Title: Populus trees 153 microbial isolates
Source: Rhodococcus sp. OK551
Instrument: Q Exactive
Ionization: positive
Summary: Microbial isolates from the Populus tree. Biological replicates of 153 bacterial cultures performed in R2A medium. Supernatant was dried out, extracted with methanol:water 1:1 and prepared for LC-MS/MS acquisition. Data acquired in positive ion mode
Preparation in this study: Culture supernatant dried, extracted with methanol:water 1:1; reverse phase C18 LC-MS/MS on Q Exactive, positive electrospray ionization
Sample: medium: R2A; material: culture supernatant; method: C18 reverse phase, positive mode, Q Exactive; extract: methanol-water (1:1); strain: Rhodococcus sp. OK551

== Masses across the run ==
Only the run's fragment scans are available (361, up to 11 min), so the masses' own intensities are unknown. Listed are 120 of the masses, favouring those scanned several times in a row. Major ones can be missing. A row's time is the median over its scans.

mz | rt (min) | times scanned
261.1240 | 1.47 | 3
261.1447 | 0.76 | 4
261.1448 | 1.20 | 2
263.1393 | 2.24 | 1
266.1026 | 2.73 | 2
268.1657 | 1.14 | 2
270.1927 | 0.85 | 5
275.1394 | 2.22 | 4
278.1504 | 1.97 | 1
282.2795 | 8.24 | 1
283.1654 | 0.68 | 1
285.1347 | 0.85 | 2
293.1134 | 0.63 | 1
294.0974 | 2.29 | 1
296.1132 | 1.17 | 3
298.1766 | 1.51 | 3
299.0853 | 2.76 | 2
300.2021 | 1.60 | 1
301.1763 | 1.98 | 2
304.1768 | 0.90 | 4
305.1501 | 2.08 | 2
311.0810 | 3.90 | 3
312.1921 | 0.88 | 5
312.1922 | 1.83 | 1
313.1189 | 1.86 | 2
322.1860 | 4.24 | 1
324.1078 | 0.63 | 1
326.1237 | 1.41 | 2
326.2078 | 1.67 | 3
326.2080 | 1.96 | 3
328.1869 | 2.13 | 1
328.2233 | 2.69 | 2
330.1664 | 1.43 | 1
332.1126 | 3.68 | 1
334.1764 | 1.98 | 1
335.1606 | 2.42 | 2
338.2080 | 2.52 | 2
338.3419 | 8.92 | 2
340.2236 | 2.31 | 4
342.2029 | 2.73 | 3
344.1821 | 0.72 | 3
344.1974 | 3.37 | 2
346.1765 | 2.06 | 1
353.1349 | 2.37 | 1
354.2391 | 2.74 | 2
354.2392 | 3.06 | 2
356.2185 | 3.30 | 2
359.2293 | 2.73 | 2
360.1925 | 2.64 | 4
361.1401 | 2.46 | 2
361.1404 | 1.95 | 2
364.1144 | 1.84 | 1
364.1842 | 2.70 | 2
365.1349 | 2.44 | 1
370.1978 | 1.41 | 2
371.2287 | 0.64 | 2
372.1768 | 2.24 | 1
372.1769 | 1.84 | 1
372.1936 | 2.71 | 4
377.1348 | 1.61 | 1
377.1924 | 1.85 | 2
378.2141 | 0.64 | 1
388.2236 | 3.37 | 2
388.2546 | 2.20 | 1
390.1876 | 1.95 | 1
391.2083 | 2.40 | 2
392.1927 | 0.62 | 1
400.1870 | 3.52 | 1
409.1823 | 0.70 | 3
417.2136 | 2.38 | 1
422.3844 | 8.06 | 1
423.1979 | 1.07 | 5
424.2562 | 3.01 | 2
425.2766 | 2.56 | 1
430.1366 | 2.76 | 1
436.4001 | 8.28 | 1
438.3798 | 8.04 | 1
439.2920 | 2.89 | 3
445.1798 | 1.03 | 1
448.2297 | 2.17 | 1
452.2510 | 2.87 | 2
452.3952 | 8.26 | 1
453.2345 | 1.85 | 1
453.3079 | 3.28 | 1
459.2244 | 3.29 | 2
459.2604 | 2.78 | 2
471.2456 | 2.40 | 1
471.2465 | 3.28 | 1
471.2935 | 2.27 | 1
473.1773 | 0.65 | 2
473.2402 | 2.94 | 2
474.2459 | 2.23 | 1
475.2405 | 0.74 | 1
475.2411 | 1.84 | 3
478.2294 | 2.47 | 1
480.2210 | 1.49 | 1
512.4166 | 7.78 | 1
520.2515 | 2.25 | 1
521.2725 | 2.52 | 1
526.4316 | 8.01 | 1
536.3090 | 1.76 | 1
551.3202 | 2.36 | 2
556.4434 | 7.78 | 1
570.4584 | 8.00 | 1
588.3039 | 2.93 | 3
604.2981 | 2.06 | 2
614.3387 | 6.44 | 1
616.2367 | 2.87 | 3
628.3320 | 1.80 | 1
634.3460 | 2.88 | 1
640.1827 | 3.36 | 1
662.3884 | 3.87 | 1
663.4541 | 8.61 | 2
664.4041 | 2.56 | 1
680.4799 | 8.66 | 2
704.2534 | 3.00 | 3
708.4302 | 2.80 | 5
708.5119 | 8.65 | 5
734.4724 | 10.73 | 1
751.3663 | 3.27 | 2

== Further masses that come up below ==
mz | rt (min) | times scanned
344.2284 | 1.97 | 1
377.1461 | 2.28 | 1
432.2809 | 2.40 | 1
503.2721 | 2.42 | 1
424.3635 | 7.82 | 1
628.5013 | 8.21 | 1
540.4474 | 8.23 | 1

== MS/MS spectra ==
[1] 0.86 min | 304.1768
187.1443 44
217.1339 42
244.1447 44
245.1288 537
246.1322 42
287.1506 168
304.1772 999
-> Tentatively N=C(N)NCCCC1NC(=O)C(Cc2ccccc2)NC1=O or a related isomer (C15H21N5O2, [M+H]+). Class: Carboxylic acids and derivatives.
Assigned peaks: 187.1443 = C9H19N2O2+ | 217.1339 = C13H17N2O+ loss of C2H5N3O | 244.1447 = C14H18N3O+ loss of CH4N2O | 245.1288 = C14H17N2O2+ loss of CH5N3 | 287.1506 = C15H19N4O2+ loss of NH3 | 304.1772 = C15H22N5O2+ precursor

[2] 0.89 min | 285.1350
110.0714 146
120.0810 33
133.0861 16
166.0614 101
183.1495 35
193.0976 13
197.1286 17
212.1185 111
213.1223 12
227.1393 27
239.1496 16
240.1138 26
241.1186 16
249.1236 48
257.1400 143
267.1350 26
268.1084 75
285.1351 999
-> Tentatively CYCLO(-HIS-PHE), O=C1NC(Cc2cnc[nH]2)C(=O)NC1Cc1ccccc1 or a related isomer (C15H16N4O2, [M+H]+). Class: Carboxylic acids and derivatives.
Assigned peaks: 110.0714 = C5H8N3+ | 120.0810 = C8H10N+ | 166.0614 = C7H8N3O2+ | 193.0976 = C10H13N2O2+ loss of C5H4N2 | 212.1185 = C13H14N3+ loss of C2H3NO2 | 240.1138 = C14H14N3O+ loss of CH3NO | 257.1400 = C14H17N4O+ loss of CO | 268.1084 = C15H14N3O2+ loss of NH3 | 285.1351 = C15H17N4O2+ precursor

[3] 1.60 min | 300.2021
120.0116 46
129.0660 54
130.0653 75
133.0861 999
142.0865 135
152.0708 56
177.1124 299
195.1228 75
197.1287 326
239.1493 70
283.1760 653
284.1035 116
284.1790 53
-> [M+NH4]+ of C12H26O7; probably Hexaethylene glycol, OCCOCCOCCOCCOCCOCCO or a near isomer.
Possible structures for C12H26O7 [M+NH4]+ (probability): Hexaethylene glycol, OCCOCCOCCOCCOCCOCCO 0.47 | something else 0.53
Assigned peaks: 133.0861 = C6H13O3+ | 152.0708 = C8H10NO2+ | 195.1228 = C8H19O5+ | 239.1493 = C10H23O6+ loss of C2H7NO | 283.1760 = C12H27O7+ loss of NH3

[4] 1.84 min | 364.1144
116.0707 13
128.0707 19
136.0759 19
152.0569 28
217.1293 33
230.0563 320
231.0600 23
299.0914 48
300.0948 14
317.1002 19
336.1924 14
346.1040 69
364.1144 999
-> Likely 8-Hydroxy-5-deazaflavin, O=c1ccc2cc3c(=O)[nH]c(=O)[nH]c3n(CC(O)C(O)C(O)CO)c-2c1 (C16H17N3O7, [M+H]+).
Possible structures for C16H17N3O7 [M+H]+ (probability): 8-Hydroxy-5-deazaflavin, O=c1ccc2cc3c(=O)[nH]c(=O)[nH]c3n(CC(O)C(O)C(O)CO)c-2c1 0.75 | something else 0.25
Assigned peaks: 116.0707 = C5H10NO2+ | 128.0707 = C6H10NO2+ | 136.0759 = C8H10NO+ | 230.0563 = C11H8N3O3+ from *n1c2cc(=O)ccc-2cc2c(=O)[nH]c(=O)[nH]c21 | 299.0914 = C15H13N3O4+• | 346.1040 = C16H16N3O6+ loss of H2O | 364.1144 = C16H18N3O7+ precursor

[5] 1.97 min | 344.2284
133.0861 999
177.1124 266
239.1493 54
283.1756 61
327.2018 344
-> Likely heptaethylene glycol, OCCOCCOCCOCCOCCOCCOCCO (C14H30O8, [M+NH4]+). Class: Organooxygen compounds.
Possible structures for C14H30O8 [M+NH4]+ (probability): heptaethylene glycol, OCCOCCOCCOCCOCCOCCOCCO 0.80 | something else 0.20
Assigned peaks: 133.0861 = C6H13O3+ from *CCOCCOCCO | 177.1124 = C8H17O4+ from *CCOCCOCCOCCO | 239.1493 = C10H23O6+ from *OCCOCCOCCOCCOCCO | 283.1756 = C12H27O7+ from *OCCOCCOCCOCCOCCOCCO | 327.2018 = C14H31O8+ loss of NH3

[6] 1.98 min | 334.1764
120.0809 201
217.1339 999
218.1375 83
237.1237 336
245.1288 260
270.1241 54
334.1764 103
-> Tentatively Pro-Phe-Ala, CC(NC(=O)C(Cc1ccccc1)NC(=O)C1CCCN1)C(=O)O or a related isomer (C17H23N3O4, [M+H]+). Class: Polypeptides.
Possible structures for C17H23N3O4 [M+H]+ (probability): Pro-Phe-Ala, CC(NC(=O)C(Cc1ccccc1)NC(=O)C1CCCN1)C(=O)O 0.42 | something else 0.58
Assigned peaks: 120.0809 = C8H10N+ | 217.1339 = C13H17N2O+ | 237.1237 = C12H17N2O3+ loss of C5H7NO | 245.1288 = C14H17N2O2+ loss of C3H7NO2 | 270.1241 = C15H16N3O2+ | 334.1764 = C17H24N3O4+ precursor

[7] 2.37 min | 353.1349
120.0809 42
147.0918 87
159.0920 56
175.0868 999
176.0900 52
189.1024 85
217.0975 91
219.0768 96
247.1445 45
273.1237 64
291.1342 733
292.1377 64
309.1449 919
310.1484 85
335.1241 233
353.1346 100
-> Likely Cc1cc2nc(C(=O)O)c(=O)n(CC(O)C(O)C(O)CO)c2cc1C (C16H20N2O7, [M+H]+). Class: Diazanaphthalenes.
Possible structures for C16H20N2O7 [M+H]+ (probability): Cc1cc2nc(C(=O)O)c(=O)n(CC(O)C(O)C(O)CO)c2cc1C 0.70 | something else 0.30
Assigned peaks: 120.0809 = C8H10N+ | 147.0918 = C9H11N2+ | 159.0920 = C10H11N2+ | 175.0868 = C10H11N2O+ | 189.1024 = C11H13N2O+ | 217.0975 = C12H13N2O2+ | 219.0768 = C11H11N2O3+ from *n1c(=O)c(C(=O)O)nc2cc(C)c(C)cc21 | 247.1445 = C14H19N2O2+ | 273.1237 = C15H17N2O3+ loss of CH4O4 | 291.1342 = C15H19N2O4+ loss of CH2O3 | 309.1449 = C15H21N2O5+ loss of CO2 | 335.1241 = C16H19N2O6+ loss of H2O | 353.1346 = C16H21N2O7+ precursor

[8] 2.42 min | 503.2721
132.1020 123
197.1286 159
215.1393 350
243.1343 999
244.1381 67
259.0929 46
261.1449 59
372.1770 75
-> Tentatively CC(C)CC(N)C(=O)NC(CCC(=O)O)C(=O)NC(CCC(=O)O)C(=O)NC(CC(C)C)C(=O)O or a related isomer (C22H38N4O9, [M+H]+). Class: Polypeptides.
Possible structures for C22H38N4O9 [M+H]+ (probability): CC(C)CC(N)C(=O)NC(CCC(=O)O)C(=O)NC(CCC(=O)O)C(=O)NC(CC(C)C)C(=O)O 0.16 | something else 0.84
Assigned peaks: 132.1020 = C6H14NO2+ | 197.1286 = C10H17N2O2+ | 215.1393 = C10H19N2O3+ | 243.1343 = C11H19N2O4+ | 259.0929 = C10H15N2O6+ | 261.1449 = C11H21N2O5+ | 372.1770 = C16H26N3O7+

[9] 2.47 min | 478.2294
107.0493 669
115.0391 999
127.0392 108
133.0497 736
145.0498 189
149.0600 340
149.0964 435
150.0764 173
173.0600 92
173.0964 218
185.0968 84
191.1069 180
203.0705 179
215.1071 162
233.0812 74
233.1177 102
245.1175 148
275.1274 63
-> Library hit: CC(CCc1ccc(O)cc1)OC1OC(COC2OCC(O)(CO)C2O)C(O)C(O)C1O; C21H32O11; [M+NH4]+. A positional isomer or stereoisomer could give the same spectrum. Compound class: Lipids and lipid-like molecules > Fatty Acyls.
Assigned peaks: 107.0493 = C7H7O+ | 115.0391 = C5H7O3+ | 127.0392 = C6H7O3+ | 133.0497 = C5H9O4+ | 145.0498 = C6H9O4+ | 149.0600 = C9H9O2+ | 149.0964 = C10H13O+ | 150.0764 = C5H12NO4+ | 173.0600 = C11H9O2+ | 173.0964 = C12H13O+ | 185.0968 = C13H13O+ | 191.1069 = C12H15O2+ | 203.0705 = C12H11O3+ | 215.1071 = C14H15O2+ | 233.0812 = C13H13O4+ | 233.1177 = C14H17O3+ | 245.1175 = C15H17O3+

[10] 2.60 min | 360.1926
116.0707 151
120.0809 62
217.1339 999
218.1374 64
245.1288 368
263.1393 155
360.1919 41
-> [M+H]+ of C19H25N3O4; probably Pro-Phe-Pro, O=C(NC(Cc1ccccc1)C(=O)N1CCCC1C(=O)O)C1CCCN1 or a near isomer. Class: Polypeptides.
Assigned peaks: 116.0707 = C5H10NO2+ | 120.0809 = C8H10N+ | 217.1339 = C13H17N2O+ | 245.1288 = C14H17N2O2+ | 263.1393 = C14H19N2O3+ loss of C5H7NO | 360.1919 = C19H26N3O4+ precursor

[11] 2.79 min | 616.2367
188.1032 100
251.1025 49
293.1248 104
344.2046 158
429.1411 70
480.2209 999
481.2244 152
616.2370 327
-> Tentatively Heterobactin A, NC(=NCCCC(NC(=O)c1cccc(O)c1O)C(=O)NCC(=O)NC1CCCN(O)C1=O)NC(=O)c1cccc(O)c1O or a related isomer (C27H33N7O10, [M+H]+). Class: Carboxylic acids and derivatives.
Assigned peaks: 188.1032 = C7H14N3O3+ | 251.1025 = C12H15N2O4+ | 293.1248 = C13H17N4O4+ | 344.2046 = C13H26N7O4+ | 429.1411 = C20H21N4O7+ | 480.2209 = C20H30N7O7+ | 616.2370 = C27H34N7O10+ precursor

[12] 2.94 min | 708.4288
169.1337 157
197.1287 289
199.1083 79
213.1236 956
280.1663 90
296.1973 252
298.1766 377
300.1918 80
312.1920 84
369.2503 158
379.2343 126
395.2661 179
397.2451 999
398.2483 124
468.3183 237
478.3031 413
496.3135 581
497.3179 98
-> [M+H]+ of C34H57N7O9; probably CC(C)C(NC(=O)C(NC(=O)C1CCCN1C(=O)C(N)C(C)O)C(C)C)C(=O)NC(C(=O)N1CCCC1C(=O)N1CCCC1C(=O)O)C(C)C or a near isomer. Class: Polypeptides.
Assigned peaks: 169.1337 = C9H17N2O+ | 197.1287 = C10H17N2O2+ | 199.1083 = C9H15N2O3+ | 213.1236 = C10H17N2O3+ | 280.1663 = C14H22N3O3+ | 296.1973 = C15H26N3O3+ | 300.1918 = C14H26N3O4+ | 312.1920 = C15H26N3O4+ | 369.2503 = C18H33N4O4+ | 395.2661 = C20H35N4O4+ | 496.3135 = C24H42N5O6+

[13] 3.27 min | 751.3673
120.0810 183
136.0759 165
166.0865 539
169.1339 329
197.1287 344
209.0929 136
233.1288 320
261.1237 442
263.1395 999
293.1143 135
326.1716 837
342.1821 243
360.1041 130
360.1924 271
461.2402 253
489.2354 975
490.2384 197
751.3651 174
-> [M+H]+ of C38H50N6O10; probably CC(C)C(NC(=O)C1CCCN1C(=O)C(N)Cc1ccc(O)cc1)C(=O)NC(CCC(=O)O)C(=O)N1CCCC1C(=O)NC(Cc1ccccc1)C(=O)O or a near isomer. Class: Carboxylic acids and derivatives.
Assigned peaks: 120.0810 = C8H10N+ | 136.0759 = C8H10NO+ | 166.0865 = C9H12NO2+ | 169.1339 = C9H17N2O+ | 197.1287 = C10H17N2O2+ | 209.0929 = C10H13N2O3+ | 233.1288 = C13H17N2O2+ | 261.1237 = C14H17N2O3+ | 263.1395 = C14H19N2O3+ | 326.1716 = C15H24N3O5+ | 342.1821 = C19H24N3O3+ | 360.1041 = C13H18N3O9+ | 360.1924 = C19H26N3O4+ | 489.2354 = C24H33N4O7+ | 751.3651 = C38H51N6O10+ precursor

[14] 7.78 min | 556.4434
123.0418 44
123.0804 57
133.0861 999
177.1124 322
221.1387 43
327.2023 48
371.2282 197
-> Tentatively Octaethylene glycol monododecyl ether, CCCCCCCCCCCCOCCOCCOCCOCCOCCOCCOCCOCCO or a related isomer (C28H58O9, [M+NH4]+). Class: Organooxygen compounds.
Assigned peaks: 123.0804 = C8H11O+ | 133.0861 = C6H13O3+ | 177.1124 = C8H17O4+ | 221.1387 = C10H21O5+ | 327.2023 = C14H31O8+ | 371.2282 = C16H35O9+

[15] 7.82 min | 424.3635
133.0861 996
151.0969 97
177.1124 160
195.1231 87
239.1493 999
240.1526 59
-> [M+NH4]+ of C22H46O6; probably Laureth-5, CCCCCCCCCCCCOCCOCCOCCOCCOCCO or a near isomer. Class: Organooxygen compounds.
Possible structures for C22H46O6 [M+NH4]+ (probability): Laureth-5, CCCCCCCCCCCCOCCOCCOCCOCCOCCO 0.44 | CCCCCCCCCCC(C)OCCOCCOCCOCCOCCO 0.17 | CCCCCCCCCC(CC)OCCOCCOCCOCCOCCO 0.04 | CCCCCCCC(CCCC)OCCOCCOCCOCCOCCO 0.03 | something else 0.32
Assigned peaks: 151.0969 = C6H15O4+ | 195.1231 = C8H19O5+ | 239.1493 = C10H23O6+

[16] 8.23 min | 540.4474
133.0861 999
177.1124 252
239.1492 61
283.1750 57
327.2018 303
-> Tentatively CCCCCCCCCCCCCCOCCOCCOCCOCCOCCOCCOCCO or a related isomer (C28H58O8, [M+NH4]+). Class: Organooxygen compounds.
Assigned peaks: 239.1492 = C10H23O6+ | 283.1750 = C12H27O7+ | 327.2018 = C14H31O8+

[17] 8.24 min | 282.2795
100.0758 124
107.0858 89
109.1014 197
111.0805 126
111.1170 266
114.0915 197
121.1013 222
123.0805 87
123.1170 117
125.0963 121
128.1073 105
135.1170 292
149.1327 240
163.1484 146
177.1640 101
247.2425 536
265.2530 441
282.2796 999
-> Tentatively the lipid FA 18:1 amide (C18H35NO, [M+H]+).
Assigned peaks: 100.0758 = C5H10NO+ | 107.0858 = C8H11+ | 109.1014 = C8H13+ | 111.0805 = C7H11O+ | 111.1170 = C8H15+ | 114.0915 = C6H12NO+ | 121.1013 = C9H13+ | 123.0805 = C8H11O+ | 123.1170 = C9H15+ | 125.0963 = C8H13O+ | 128.1073 = C7H14NO+ | 135.1170 = C10H15+ | 149.1327 = C11H17+ | 247.2425 = C18H31+ loss of H2O + NH3 | 265.2530 = C18H33O+ loss of NH3 | 282.2796 = C18H36NO+ precursor

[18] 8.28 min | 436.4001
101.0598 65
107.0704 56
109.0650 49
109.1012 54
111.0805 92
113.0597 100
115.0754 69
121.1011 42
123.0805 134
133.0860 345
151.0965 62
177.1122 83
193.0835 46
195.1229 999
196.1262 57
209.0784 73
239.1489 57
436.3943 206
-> Tentatively 2-[2-[2-(2-hexadecoxyethoxy)ethoxy]ethoxy]ethanol, CCCCCCCCCCCCCCCCOCCOCCOCCOCCO or a related isomer (C24H50O5, [M+NH4]+). Class: Organooxygen compounds.
Assigned peaks: 101.0598 = C5H9O2+ | 107.0704 = C4H11O3+ | 109.0650 = C7H9O+ | 109.1012 = C8H13+ | 111.0805 = C7H11O+ | 113.0597 = C6H9O2+ | 115.0754 = C6H11O2+ | 121.1011 = C9H13+ | 123.0805 = C8H11O+ | 151.0965 = C6H15O4+ | 195.1229 = C8H19O5+

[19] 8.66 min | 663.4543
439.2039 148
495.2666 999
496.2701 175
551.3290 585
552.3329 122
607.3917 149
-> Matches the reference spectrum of Tris(2,4-di-tert-butylphenyl)phosphate. Formula C42H63O4P, ion [M+H]+, structure CC(C)(C)c1ccc(OP(=O)(Oc2ccc(C(C)(C)C)cc2C(C)(C)C)Oc2ccc(C(C)(C)C)cc2C(C)(C)C)c(C(C)(C)C)c1. A positional isomer or stereoisomer could give the same spectrum. Compound class: Organic acids and derivatives > Organic phosphoric acids and derivatives.
Assigned peaks: 439.2039 = C26H32O4P+ | 495.2666 = C30H40O4P+ | 551.3290 = C34H48O4P+ | 607.3917 = C38H56O4P+ loss of C4H8

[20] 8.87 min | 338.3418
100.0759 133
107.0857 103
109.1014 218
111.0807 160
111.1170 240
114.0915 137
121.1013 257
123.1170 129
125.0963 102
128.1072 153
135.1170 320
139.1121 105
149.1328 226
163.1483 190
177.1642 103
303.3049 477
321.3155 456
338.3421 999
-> Lipid FA 22:1 amide (C22H43NO, [M+H]+), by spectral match. The chain is known only by its carbons and double bonds. Belongs to fatty acid amide.
Assigned peaks: 109.1014 = C8H13+ | 111.1170 = C8H15+ | 114.0915 = C6H12NO+ | 121.1013 = C9H13+ | 123.1170 = C9H15+ | 128.1072 = C7H14NO+ | 135.1170 = C10H15+ | 139.1121 = C9H15O+ | 149.1328 = C11H17+ | 163.1483 = C12H19+ | 177.1642 = C13H21+ | 303.3049 = C22H39+ loss of H2O + NH3 | 321.3155 = C22H41O+ loss of NH3 | 338.3421 = C22H44NO+ precursor

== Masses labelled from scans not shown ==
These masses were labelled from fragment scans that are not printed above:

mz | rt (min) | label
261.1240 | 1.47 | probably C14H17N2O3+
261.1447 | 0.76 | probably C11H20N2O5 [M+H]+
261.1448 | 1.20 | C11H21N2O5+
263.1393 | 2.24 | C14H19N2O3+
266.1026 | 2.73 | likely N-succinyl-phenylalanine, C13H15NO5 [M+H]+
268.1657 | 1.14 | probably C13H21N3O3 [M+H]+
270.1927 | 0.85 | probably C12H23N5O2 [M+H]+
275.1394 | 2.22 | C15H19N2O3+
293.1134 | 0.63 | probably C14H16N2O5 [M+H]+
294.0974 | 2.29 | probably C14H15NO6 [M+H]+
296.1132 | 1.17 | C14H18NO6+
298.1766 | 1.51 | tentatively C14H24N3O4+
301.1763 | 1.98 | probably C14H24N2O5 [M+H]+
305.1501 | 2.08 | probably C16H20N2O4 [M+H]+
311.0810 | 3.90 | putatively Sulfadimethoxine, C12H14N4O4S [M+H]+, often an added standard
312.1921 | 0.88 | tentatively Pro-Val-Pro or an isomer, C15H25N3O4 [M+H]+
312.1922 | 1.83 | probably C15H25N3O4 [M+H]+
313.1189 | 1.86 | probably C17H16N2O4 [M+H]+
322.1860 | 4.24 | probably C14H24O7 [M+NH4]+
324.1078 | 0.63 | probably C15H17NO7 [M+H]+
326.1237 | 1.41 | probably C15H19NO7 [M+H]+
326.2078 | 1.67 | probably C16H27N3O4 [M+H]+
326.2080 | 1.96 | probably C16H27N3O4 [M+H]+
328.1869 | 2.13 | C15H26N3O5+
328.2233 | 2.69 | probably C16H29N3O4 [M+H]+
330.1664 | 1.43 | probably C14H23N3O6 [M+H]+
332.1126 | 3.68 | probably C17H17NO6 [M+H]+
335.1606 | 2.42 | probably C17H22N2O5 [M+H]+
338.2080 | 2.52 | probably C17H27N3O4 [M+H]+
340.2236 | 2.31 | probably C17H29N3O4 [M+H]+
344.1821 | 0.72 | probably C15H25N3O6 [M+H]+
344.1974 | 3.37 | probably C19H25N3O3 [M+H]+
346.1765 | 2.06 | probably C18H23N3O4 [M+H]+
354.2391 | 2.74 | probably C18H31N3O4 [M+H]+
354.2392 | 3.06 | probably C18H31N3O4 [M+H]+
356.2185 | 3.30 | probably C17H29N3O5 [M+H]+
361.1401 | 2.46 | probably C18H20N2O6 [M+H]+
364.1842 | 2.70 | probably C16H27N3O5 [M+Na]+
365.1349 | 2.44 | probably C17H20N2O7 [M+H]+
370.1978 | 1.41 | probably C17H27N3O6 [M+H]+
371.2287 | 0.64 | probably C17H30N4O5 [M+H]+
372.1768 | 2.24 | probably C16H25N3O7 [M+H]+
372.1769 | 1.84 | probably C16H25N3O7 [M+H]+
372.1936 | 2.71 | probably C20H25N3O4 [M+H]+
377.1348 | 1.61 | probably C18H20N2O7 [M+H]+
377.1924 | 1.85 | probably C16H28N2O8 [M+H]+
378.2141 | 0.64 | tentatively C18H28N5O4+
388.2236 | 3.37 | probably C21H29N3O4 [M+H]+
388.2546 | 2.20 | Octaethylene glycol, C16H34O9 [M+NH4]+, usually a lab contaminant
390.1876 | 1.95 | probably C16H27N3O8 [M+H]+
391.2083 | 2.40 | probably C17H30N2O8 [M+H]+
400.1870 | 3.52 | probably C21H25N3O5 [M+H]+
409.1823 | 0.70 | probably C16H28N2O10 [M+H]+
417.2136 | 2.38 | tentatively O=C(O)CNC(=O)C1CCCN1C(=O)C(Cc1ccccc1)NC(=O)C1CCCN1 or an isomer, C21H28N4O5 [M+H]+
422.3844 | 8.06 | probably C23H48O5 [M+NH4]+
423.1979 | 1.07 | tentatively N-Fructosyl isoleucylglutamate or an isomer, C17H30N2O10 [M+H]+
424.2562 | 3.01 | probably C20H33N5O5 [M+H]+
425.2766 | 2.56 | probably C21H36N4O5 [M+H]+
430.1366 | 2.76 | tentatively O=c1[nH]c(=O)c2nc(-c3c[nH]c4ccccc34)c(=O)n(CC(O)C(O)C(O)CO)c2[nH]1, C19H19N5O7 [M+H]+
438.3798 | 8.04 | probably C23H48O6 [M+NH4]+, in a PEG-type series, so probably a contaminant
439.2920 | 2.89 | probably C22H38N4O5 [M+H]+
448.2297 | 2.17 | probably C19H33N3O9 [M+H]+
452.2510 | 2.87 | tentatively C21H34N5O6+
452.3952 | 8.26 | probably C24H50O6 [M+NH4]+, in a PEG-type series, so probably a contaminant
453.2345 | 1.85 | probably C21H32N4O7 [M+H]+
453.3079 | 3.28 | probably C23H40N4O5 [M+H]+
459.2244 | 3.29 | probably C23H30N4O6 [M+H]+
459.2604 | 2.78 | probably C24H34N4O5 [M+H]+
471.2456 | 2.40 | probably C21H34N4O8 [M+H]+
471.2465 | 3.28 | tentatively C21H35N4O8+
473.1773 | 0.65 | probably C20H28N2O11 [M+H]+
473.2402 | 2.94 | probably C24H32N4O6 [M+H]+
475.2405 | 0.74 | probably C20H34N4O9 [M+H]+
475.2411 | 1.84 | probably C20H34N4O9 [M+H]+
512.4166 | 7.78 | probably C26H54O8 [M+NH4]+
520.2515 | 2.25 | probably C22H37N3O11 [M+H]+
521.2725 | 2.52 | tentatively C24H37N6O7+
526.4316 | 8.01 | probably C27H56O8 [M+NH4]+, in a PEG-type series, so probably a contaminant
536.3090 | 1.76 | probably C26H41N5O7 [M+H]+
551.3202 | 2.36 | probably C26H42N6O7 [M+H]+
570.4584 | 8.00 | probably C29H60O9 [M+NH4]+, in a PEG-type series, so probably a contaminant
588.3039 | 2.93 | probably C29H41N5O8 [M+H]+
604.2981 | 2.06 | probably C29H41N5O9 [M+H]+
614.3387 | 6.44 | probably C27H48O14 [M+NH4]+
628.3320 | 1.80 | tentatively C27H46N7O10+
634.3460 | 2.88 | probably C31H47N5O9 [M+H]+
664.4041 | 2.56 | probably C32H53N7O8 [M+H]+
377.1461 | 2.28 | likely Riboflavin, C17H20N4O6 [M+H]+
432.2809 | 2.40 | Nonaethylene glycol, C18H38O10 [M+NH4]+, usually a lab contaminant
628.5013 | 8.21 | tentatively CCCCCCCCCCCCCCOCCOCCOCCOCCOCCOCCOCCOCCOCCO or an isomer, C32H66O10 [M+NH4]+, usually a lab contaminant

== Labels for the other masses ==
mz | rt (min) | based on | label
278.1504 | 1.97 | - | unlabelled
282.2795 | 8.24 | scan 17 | tentatively FA 18:1 amide, C18H35NO [M+H]+, usually a lab contaminant
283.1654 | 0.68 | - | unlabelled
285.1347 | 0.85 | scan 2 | tentatively CYCLO(-HIS-PHE) or an isomer, C15H16N4O2 [M+H]+
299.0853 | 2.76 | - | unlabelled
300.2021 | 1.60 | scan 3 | likely Hexaethylene glycol or an isomer, C12H26O7 [M+NH4]+, usually a lab contaminant
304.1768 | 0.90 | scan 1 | tentatively N=C(N)NCCCC1NC(=O)C(Cc2ccccc2)NC1=O or an isomer, C15H21N5O2 [M+H]+
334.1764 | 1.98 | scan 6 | tentatively Pro-Phe-Ala or an isomer, C17H23N3O4 [M+H]+
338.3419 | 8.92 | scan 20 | putatively FA 22:1 amide, C22H43NO [M+H]+, usually a lab contaminant
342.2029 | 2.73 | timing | probably [M+H]+ of the molecule that gives 364.1842 (C16H27N3O5)
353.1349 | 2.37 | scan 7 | likely Cc1cc2nc(C(=O)O)c(=O)n(CC(O)C(O)C(O)CO)c2cc1C, C16H20N2O7 [M+H]+
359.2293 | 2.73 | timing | probably [M+NH4]+ of the molecule that gives 364.1842 (C16H27N3O5)
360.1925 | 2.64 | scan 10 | likely Pro-Phe-Pro or an isomer, C19H25N3O4 [M+H]+
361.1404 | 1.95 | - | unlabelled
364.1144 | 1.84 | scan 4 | likely 8-Hydroxy-5-deazaflavin, C16H17N3O7 [M+H]+
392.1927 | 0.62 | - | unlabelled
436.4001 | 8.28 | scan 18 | tentatively 2-[2-[2-(2-hexadecoxyethoxy)ethoxy]ethoxy]ethanol or an isomer, C24H50O5 [M+NH4]+, usually a lab contaminant
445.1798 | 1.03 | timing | probably [M+Na]+ of the molecule that gives 423.1979 (tentatively N-Fructosyl isoleucylglutamate or an isomer)
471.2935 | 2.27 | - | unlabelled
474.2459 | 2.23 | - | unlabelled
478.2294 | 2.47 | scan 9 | putatively CC(CCc1ccc(O)cc1)OC1OC(COC2OCC(O)(CO)C2O)C(O)C(O)C1O or an isomer, C21H32O11 [M+NH4]+
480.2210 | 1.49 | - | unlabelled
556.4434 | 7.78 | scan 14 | tentatively Octaethylene glycol monododecyl ether or an isomer, C28H58O9 [M+NH4]+, usually a lab contaminant
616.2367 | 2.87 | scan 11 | tentatively Heterobactin A or an isomer, C27H33N7O10 [M+H]+
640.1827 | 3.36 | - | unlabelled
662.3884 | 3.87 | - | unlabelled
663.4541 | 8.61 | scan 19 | putatively Tris(2,4-di-tert-butylphenyl)phosphate, C42H63O4P [M+H]+, usually a lab contaminant
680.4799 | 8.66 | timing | probably [M+NH4]+ of the molecule that gives 663.4541 (putatively Tris(2,4-di-tert-butylphenyl)phosphate), usually a lab contaminant
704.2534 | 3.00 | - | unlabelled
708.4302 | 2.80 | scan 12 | likely CC(C)C(NC(=O)C(NC(=O)C1CCCN1C(=O)C(N)C(C)O)C(C)C)C(=O)NC(C(=O)N1CCCC1C(=O)N1CCCC1C(=O)O)C(C)C or an isomer, C34H57N7O9 [M+H]+
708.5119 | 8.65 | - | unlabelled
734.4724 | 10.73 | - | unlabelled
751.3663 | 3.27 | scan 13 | likely CC(C)C(NC(=O)C1CCCN1C(=O)C(N)Cc1ccc(O)cc1)C(=O)NC(CCC(=O)O)C(=O)N1CCCC1C(=O)NC(Cc1ccccc1)C(=O)O or an isomer, C38H50N6O10 [M+H]+
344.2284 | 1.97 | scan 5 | likely heptaethylene glycol, C14H30O8 [M+NH4]+, usually a lab contaminant
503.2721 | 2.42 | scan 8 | tentatively CC(C)CC(N)C(=O)NC(CCC(=O)O)C(=O)NC(CCC(=O)O)C(=O)NC(CC(C)C)C(=O)O or an isomer, C22H38N4O9 [M+H]+
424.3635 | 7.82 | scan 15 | likely Laureth-5 or an isomer, C22H46O6 [M+NH4]+, usually a lab contaminant
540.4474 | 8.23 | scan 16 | tentatively CCCCCCCCCCCCCCOCCOCCOCCOCCOCCOCCOCCO or an isomer, C28H58O8 [M+NH4]+, usually a lab contaminant

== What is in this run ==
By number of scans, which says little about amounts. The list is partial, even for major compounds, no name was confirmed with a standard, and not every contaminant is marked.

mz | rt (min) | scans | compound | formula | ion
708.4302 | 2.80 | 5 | likely CC(C)C(NC(=O)C(NC(=O)C1CCCN1C(=O)C(N)C(C)O)C(C)C)C(=O)NC(C(=O)N1CCCC1C(=O)N1CCCC1C(=O)O)C(C)C or an isomer | C34H57N7O9 | [M+H]+
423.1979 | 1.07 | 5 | tentatively N-Fructosyl isoleucylglutamate or an isomer | C17H30N2O10 | [M+H]+
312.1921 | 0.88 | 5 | tentatively Pro-Val-Pro or an isomer | C15H25N3O4 | [M+H]+
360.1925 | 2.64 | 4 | likely Pro-Phe-Pro or an isomer | C19H25N3O4 | [M+H]+
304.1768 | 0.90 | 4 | tentatively N=C(N)NCCCC1NC(=O)C(Cc2ccccc2)NC1=O or an isomer | C15H21N5O2 | [M+H]+
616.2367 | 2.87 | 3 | tentatively Heterobactin A or an isomer | C27H33N7O10 | [M+H]+
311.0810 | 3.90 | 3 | putatively Sulfadimethoxine, often an added standard | C12H14N4O4S | [M+H]+
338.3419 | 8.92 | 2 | putatively FA 22:1 amide, usually a lab contaminant | C22H43NO | [M+H]+
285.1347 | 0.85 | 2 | tentatively CYCLO(-HIS-PHE) or an isomer | C15H16N4O2 | [M+H]+
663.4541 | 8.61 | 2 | putatively Tris(2,4-di-tert-butylphenyl)phosphate, usually a lab contaminant | C42H63O4P | [M+H]+
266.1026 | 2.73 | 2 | likely N-succinyl-phenylalanine | C13H15NO5 | [M+H]+
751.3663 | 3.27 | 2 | likely CC(C)C(NC(=O)C1CCCN1C(=O)C(N)Cc1ccc(O)cc1)C(=O)NC(CCC(=O)O)C(=O)N1CCCC1C(=O)NC(Cc1ccccc1)C(=O)O or an isomer | C38H50N6O10 | [M+H]+
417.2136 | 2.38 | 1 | tentatively O=C(O)CNC(=O)C1CCCN1C(=O)C(Cc1ccccc1)NC(=O)C1CCCN1 or an isomer | C21H28N4O5 | [M+H]+
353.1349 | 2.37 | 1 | likely Cc1cc2nc(C(=O)O)c(=O)n(CC(O)C(O)C(O)CO)c2cc1C | C16H20N2O7 | [M+H]+
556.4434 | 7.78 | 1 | tentatively Octaethylene glycol monododecyl ether or an isomer, usually a lab contaminant | C28H58O9 | [M+NH4]+
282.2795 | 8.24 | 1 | tentatively FA 18:1 amide, usually a lab contaminant | C18H35NO | [M+H]+
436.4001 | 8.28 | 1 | tentatively 2-[2-[2-(2-hexadecoxyethoxy)ethoxy]ethoxy]ethanol or an isomer, usually a lab contaminant | C24H50O5 | [M+NH4]+
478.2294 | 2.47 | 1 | putatively CC(CCc1ccc(O)cc1)OC1OC(COC2OCC(O)(CO)C2O)C(O)C(O)C1O or an isomer | C21H32O11 | [M+NH4]+
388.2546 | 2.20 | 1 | Octaethylene glycol, usually a lab contaminant | C16H34O9 | [M+NH4]+
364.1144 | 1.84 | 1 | likely 8-Hydroxy-5-deazaflavin | C16H17N3O7 | [M+H]+
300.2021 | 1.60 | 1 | likely Hexaethylene glycol or an isomer, usually a lab contaminant | C12H26O7 | [M+NH4]+
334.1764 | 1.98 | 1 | tentatively Pro-Phe-Ala or an isomer | C17H23N3O4 | [M+H]+
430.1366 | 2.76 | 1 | tentatively O=c1[nH]c(=O)c2nc(-c3c[nH]c4ccccc34)c(=O)n(CC(O)C(O)C(O)CO)c2[nH]1 | C19H19N5O7 | [M+H]+
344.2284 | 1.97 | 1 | likely heptaethylene glycol, usually a lab contaminant | C14H30O8 | [M+NH4]+
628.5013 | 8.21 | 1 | tentatively CCCCCCCCCCCCCCOCCOCCOCCOCCOCCOCCOCCOCCOCCO or an isomer, usually a lab contaminant | C32H66O10 | [M+NH4]+
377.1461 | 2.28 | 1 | likely Riboflavin | C17H20N4O6 | [M+H]+
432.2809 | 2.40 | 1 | Nonaethylene glycol, usually a lab contaminant | C18H38O10 | [M+NH4]+
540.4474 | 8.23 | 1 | tentatively CCCCCCCCCCCCCCOCCOCCOCCOCCOCCOCCOCCO or an isomer, usually a lab contaminant | C28H58O8 | [M+NH4]+
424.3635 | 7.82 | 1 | likely Laureth-5 or an isomer, usually a lab contaminant | C22H46O6 | [M+NH4]+
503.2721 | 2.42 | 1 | tentatively CC(C)CC(N)C(=O)NC(CCC(=O)O)C(=O)NC(CCC(=O)O)C(=O)NC(CC(C)C)C(=O)O or an isomer | C22H38N4O9 | [M+H]+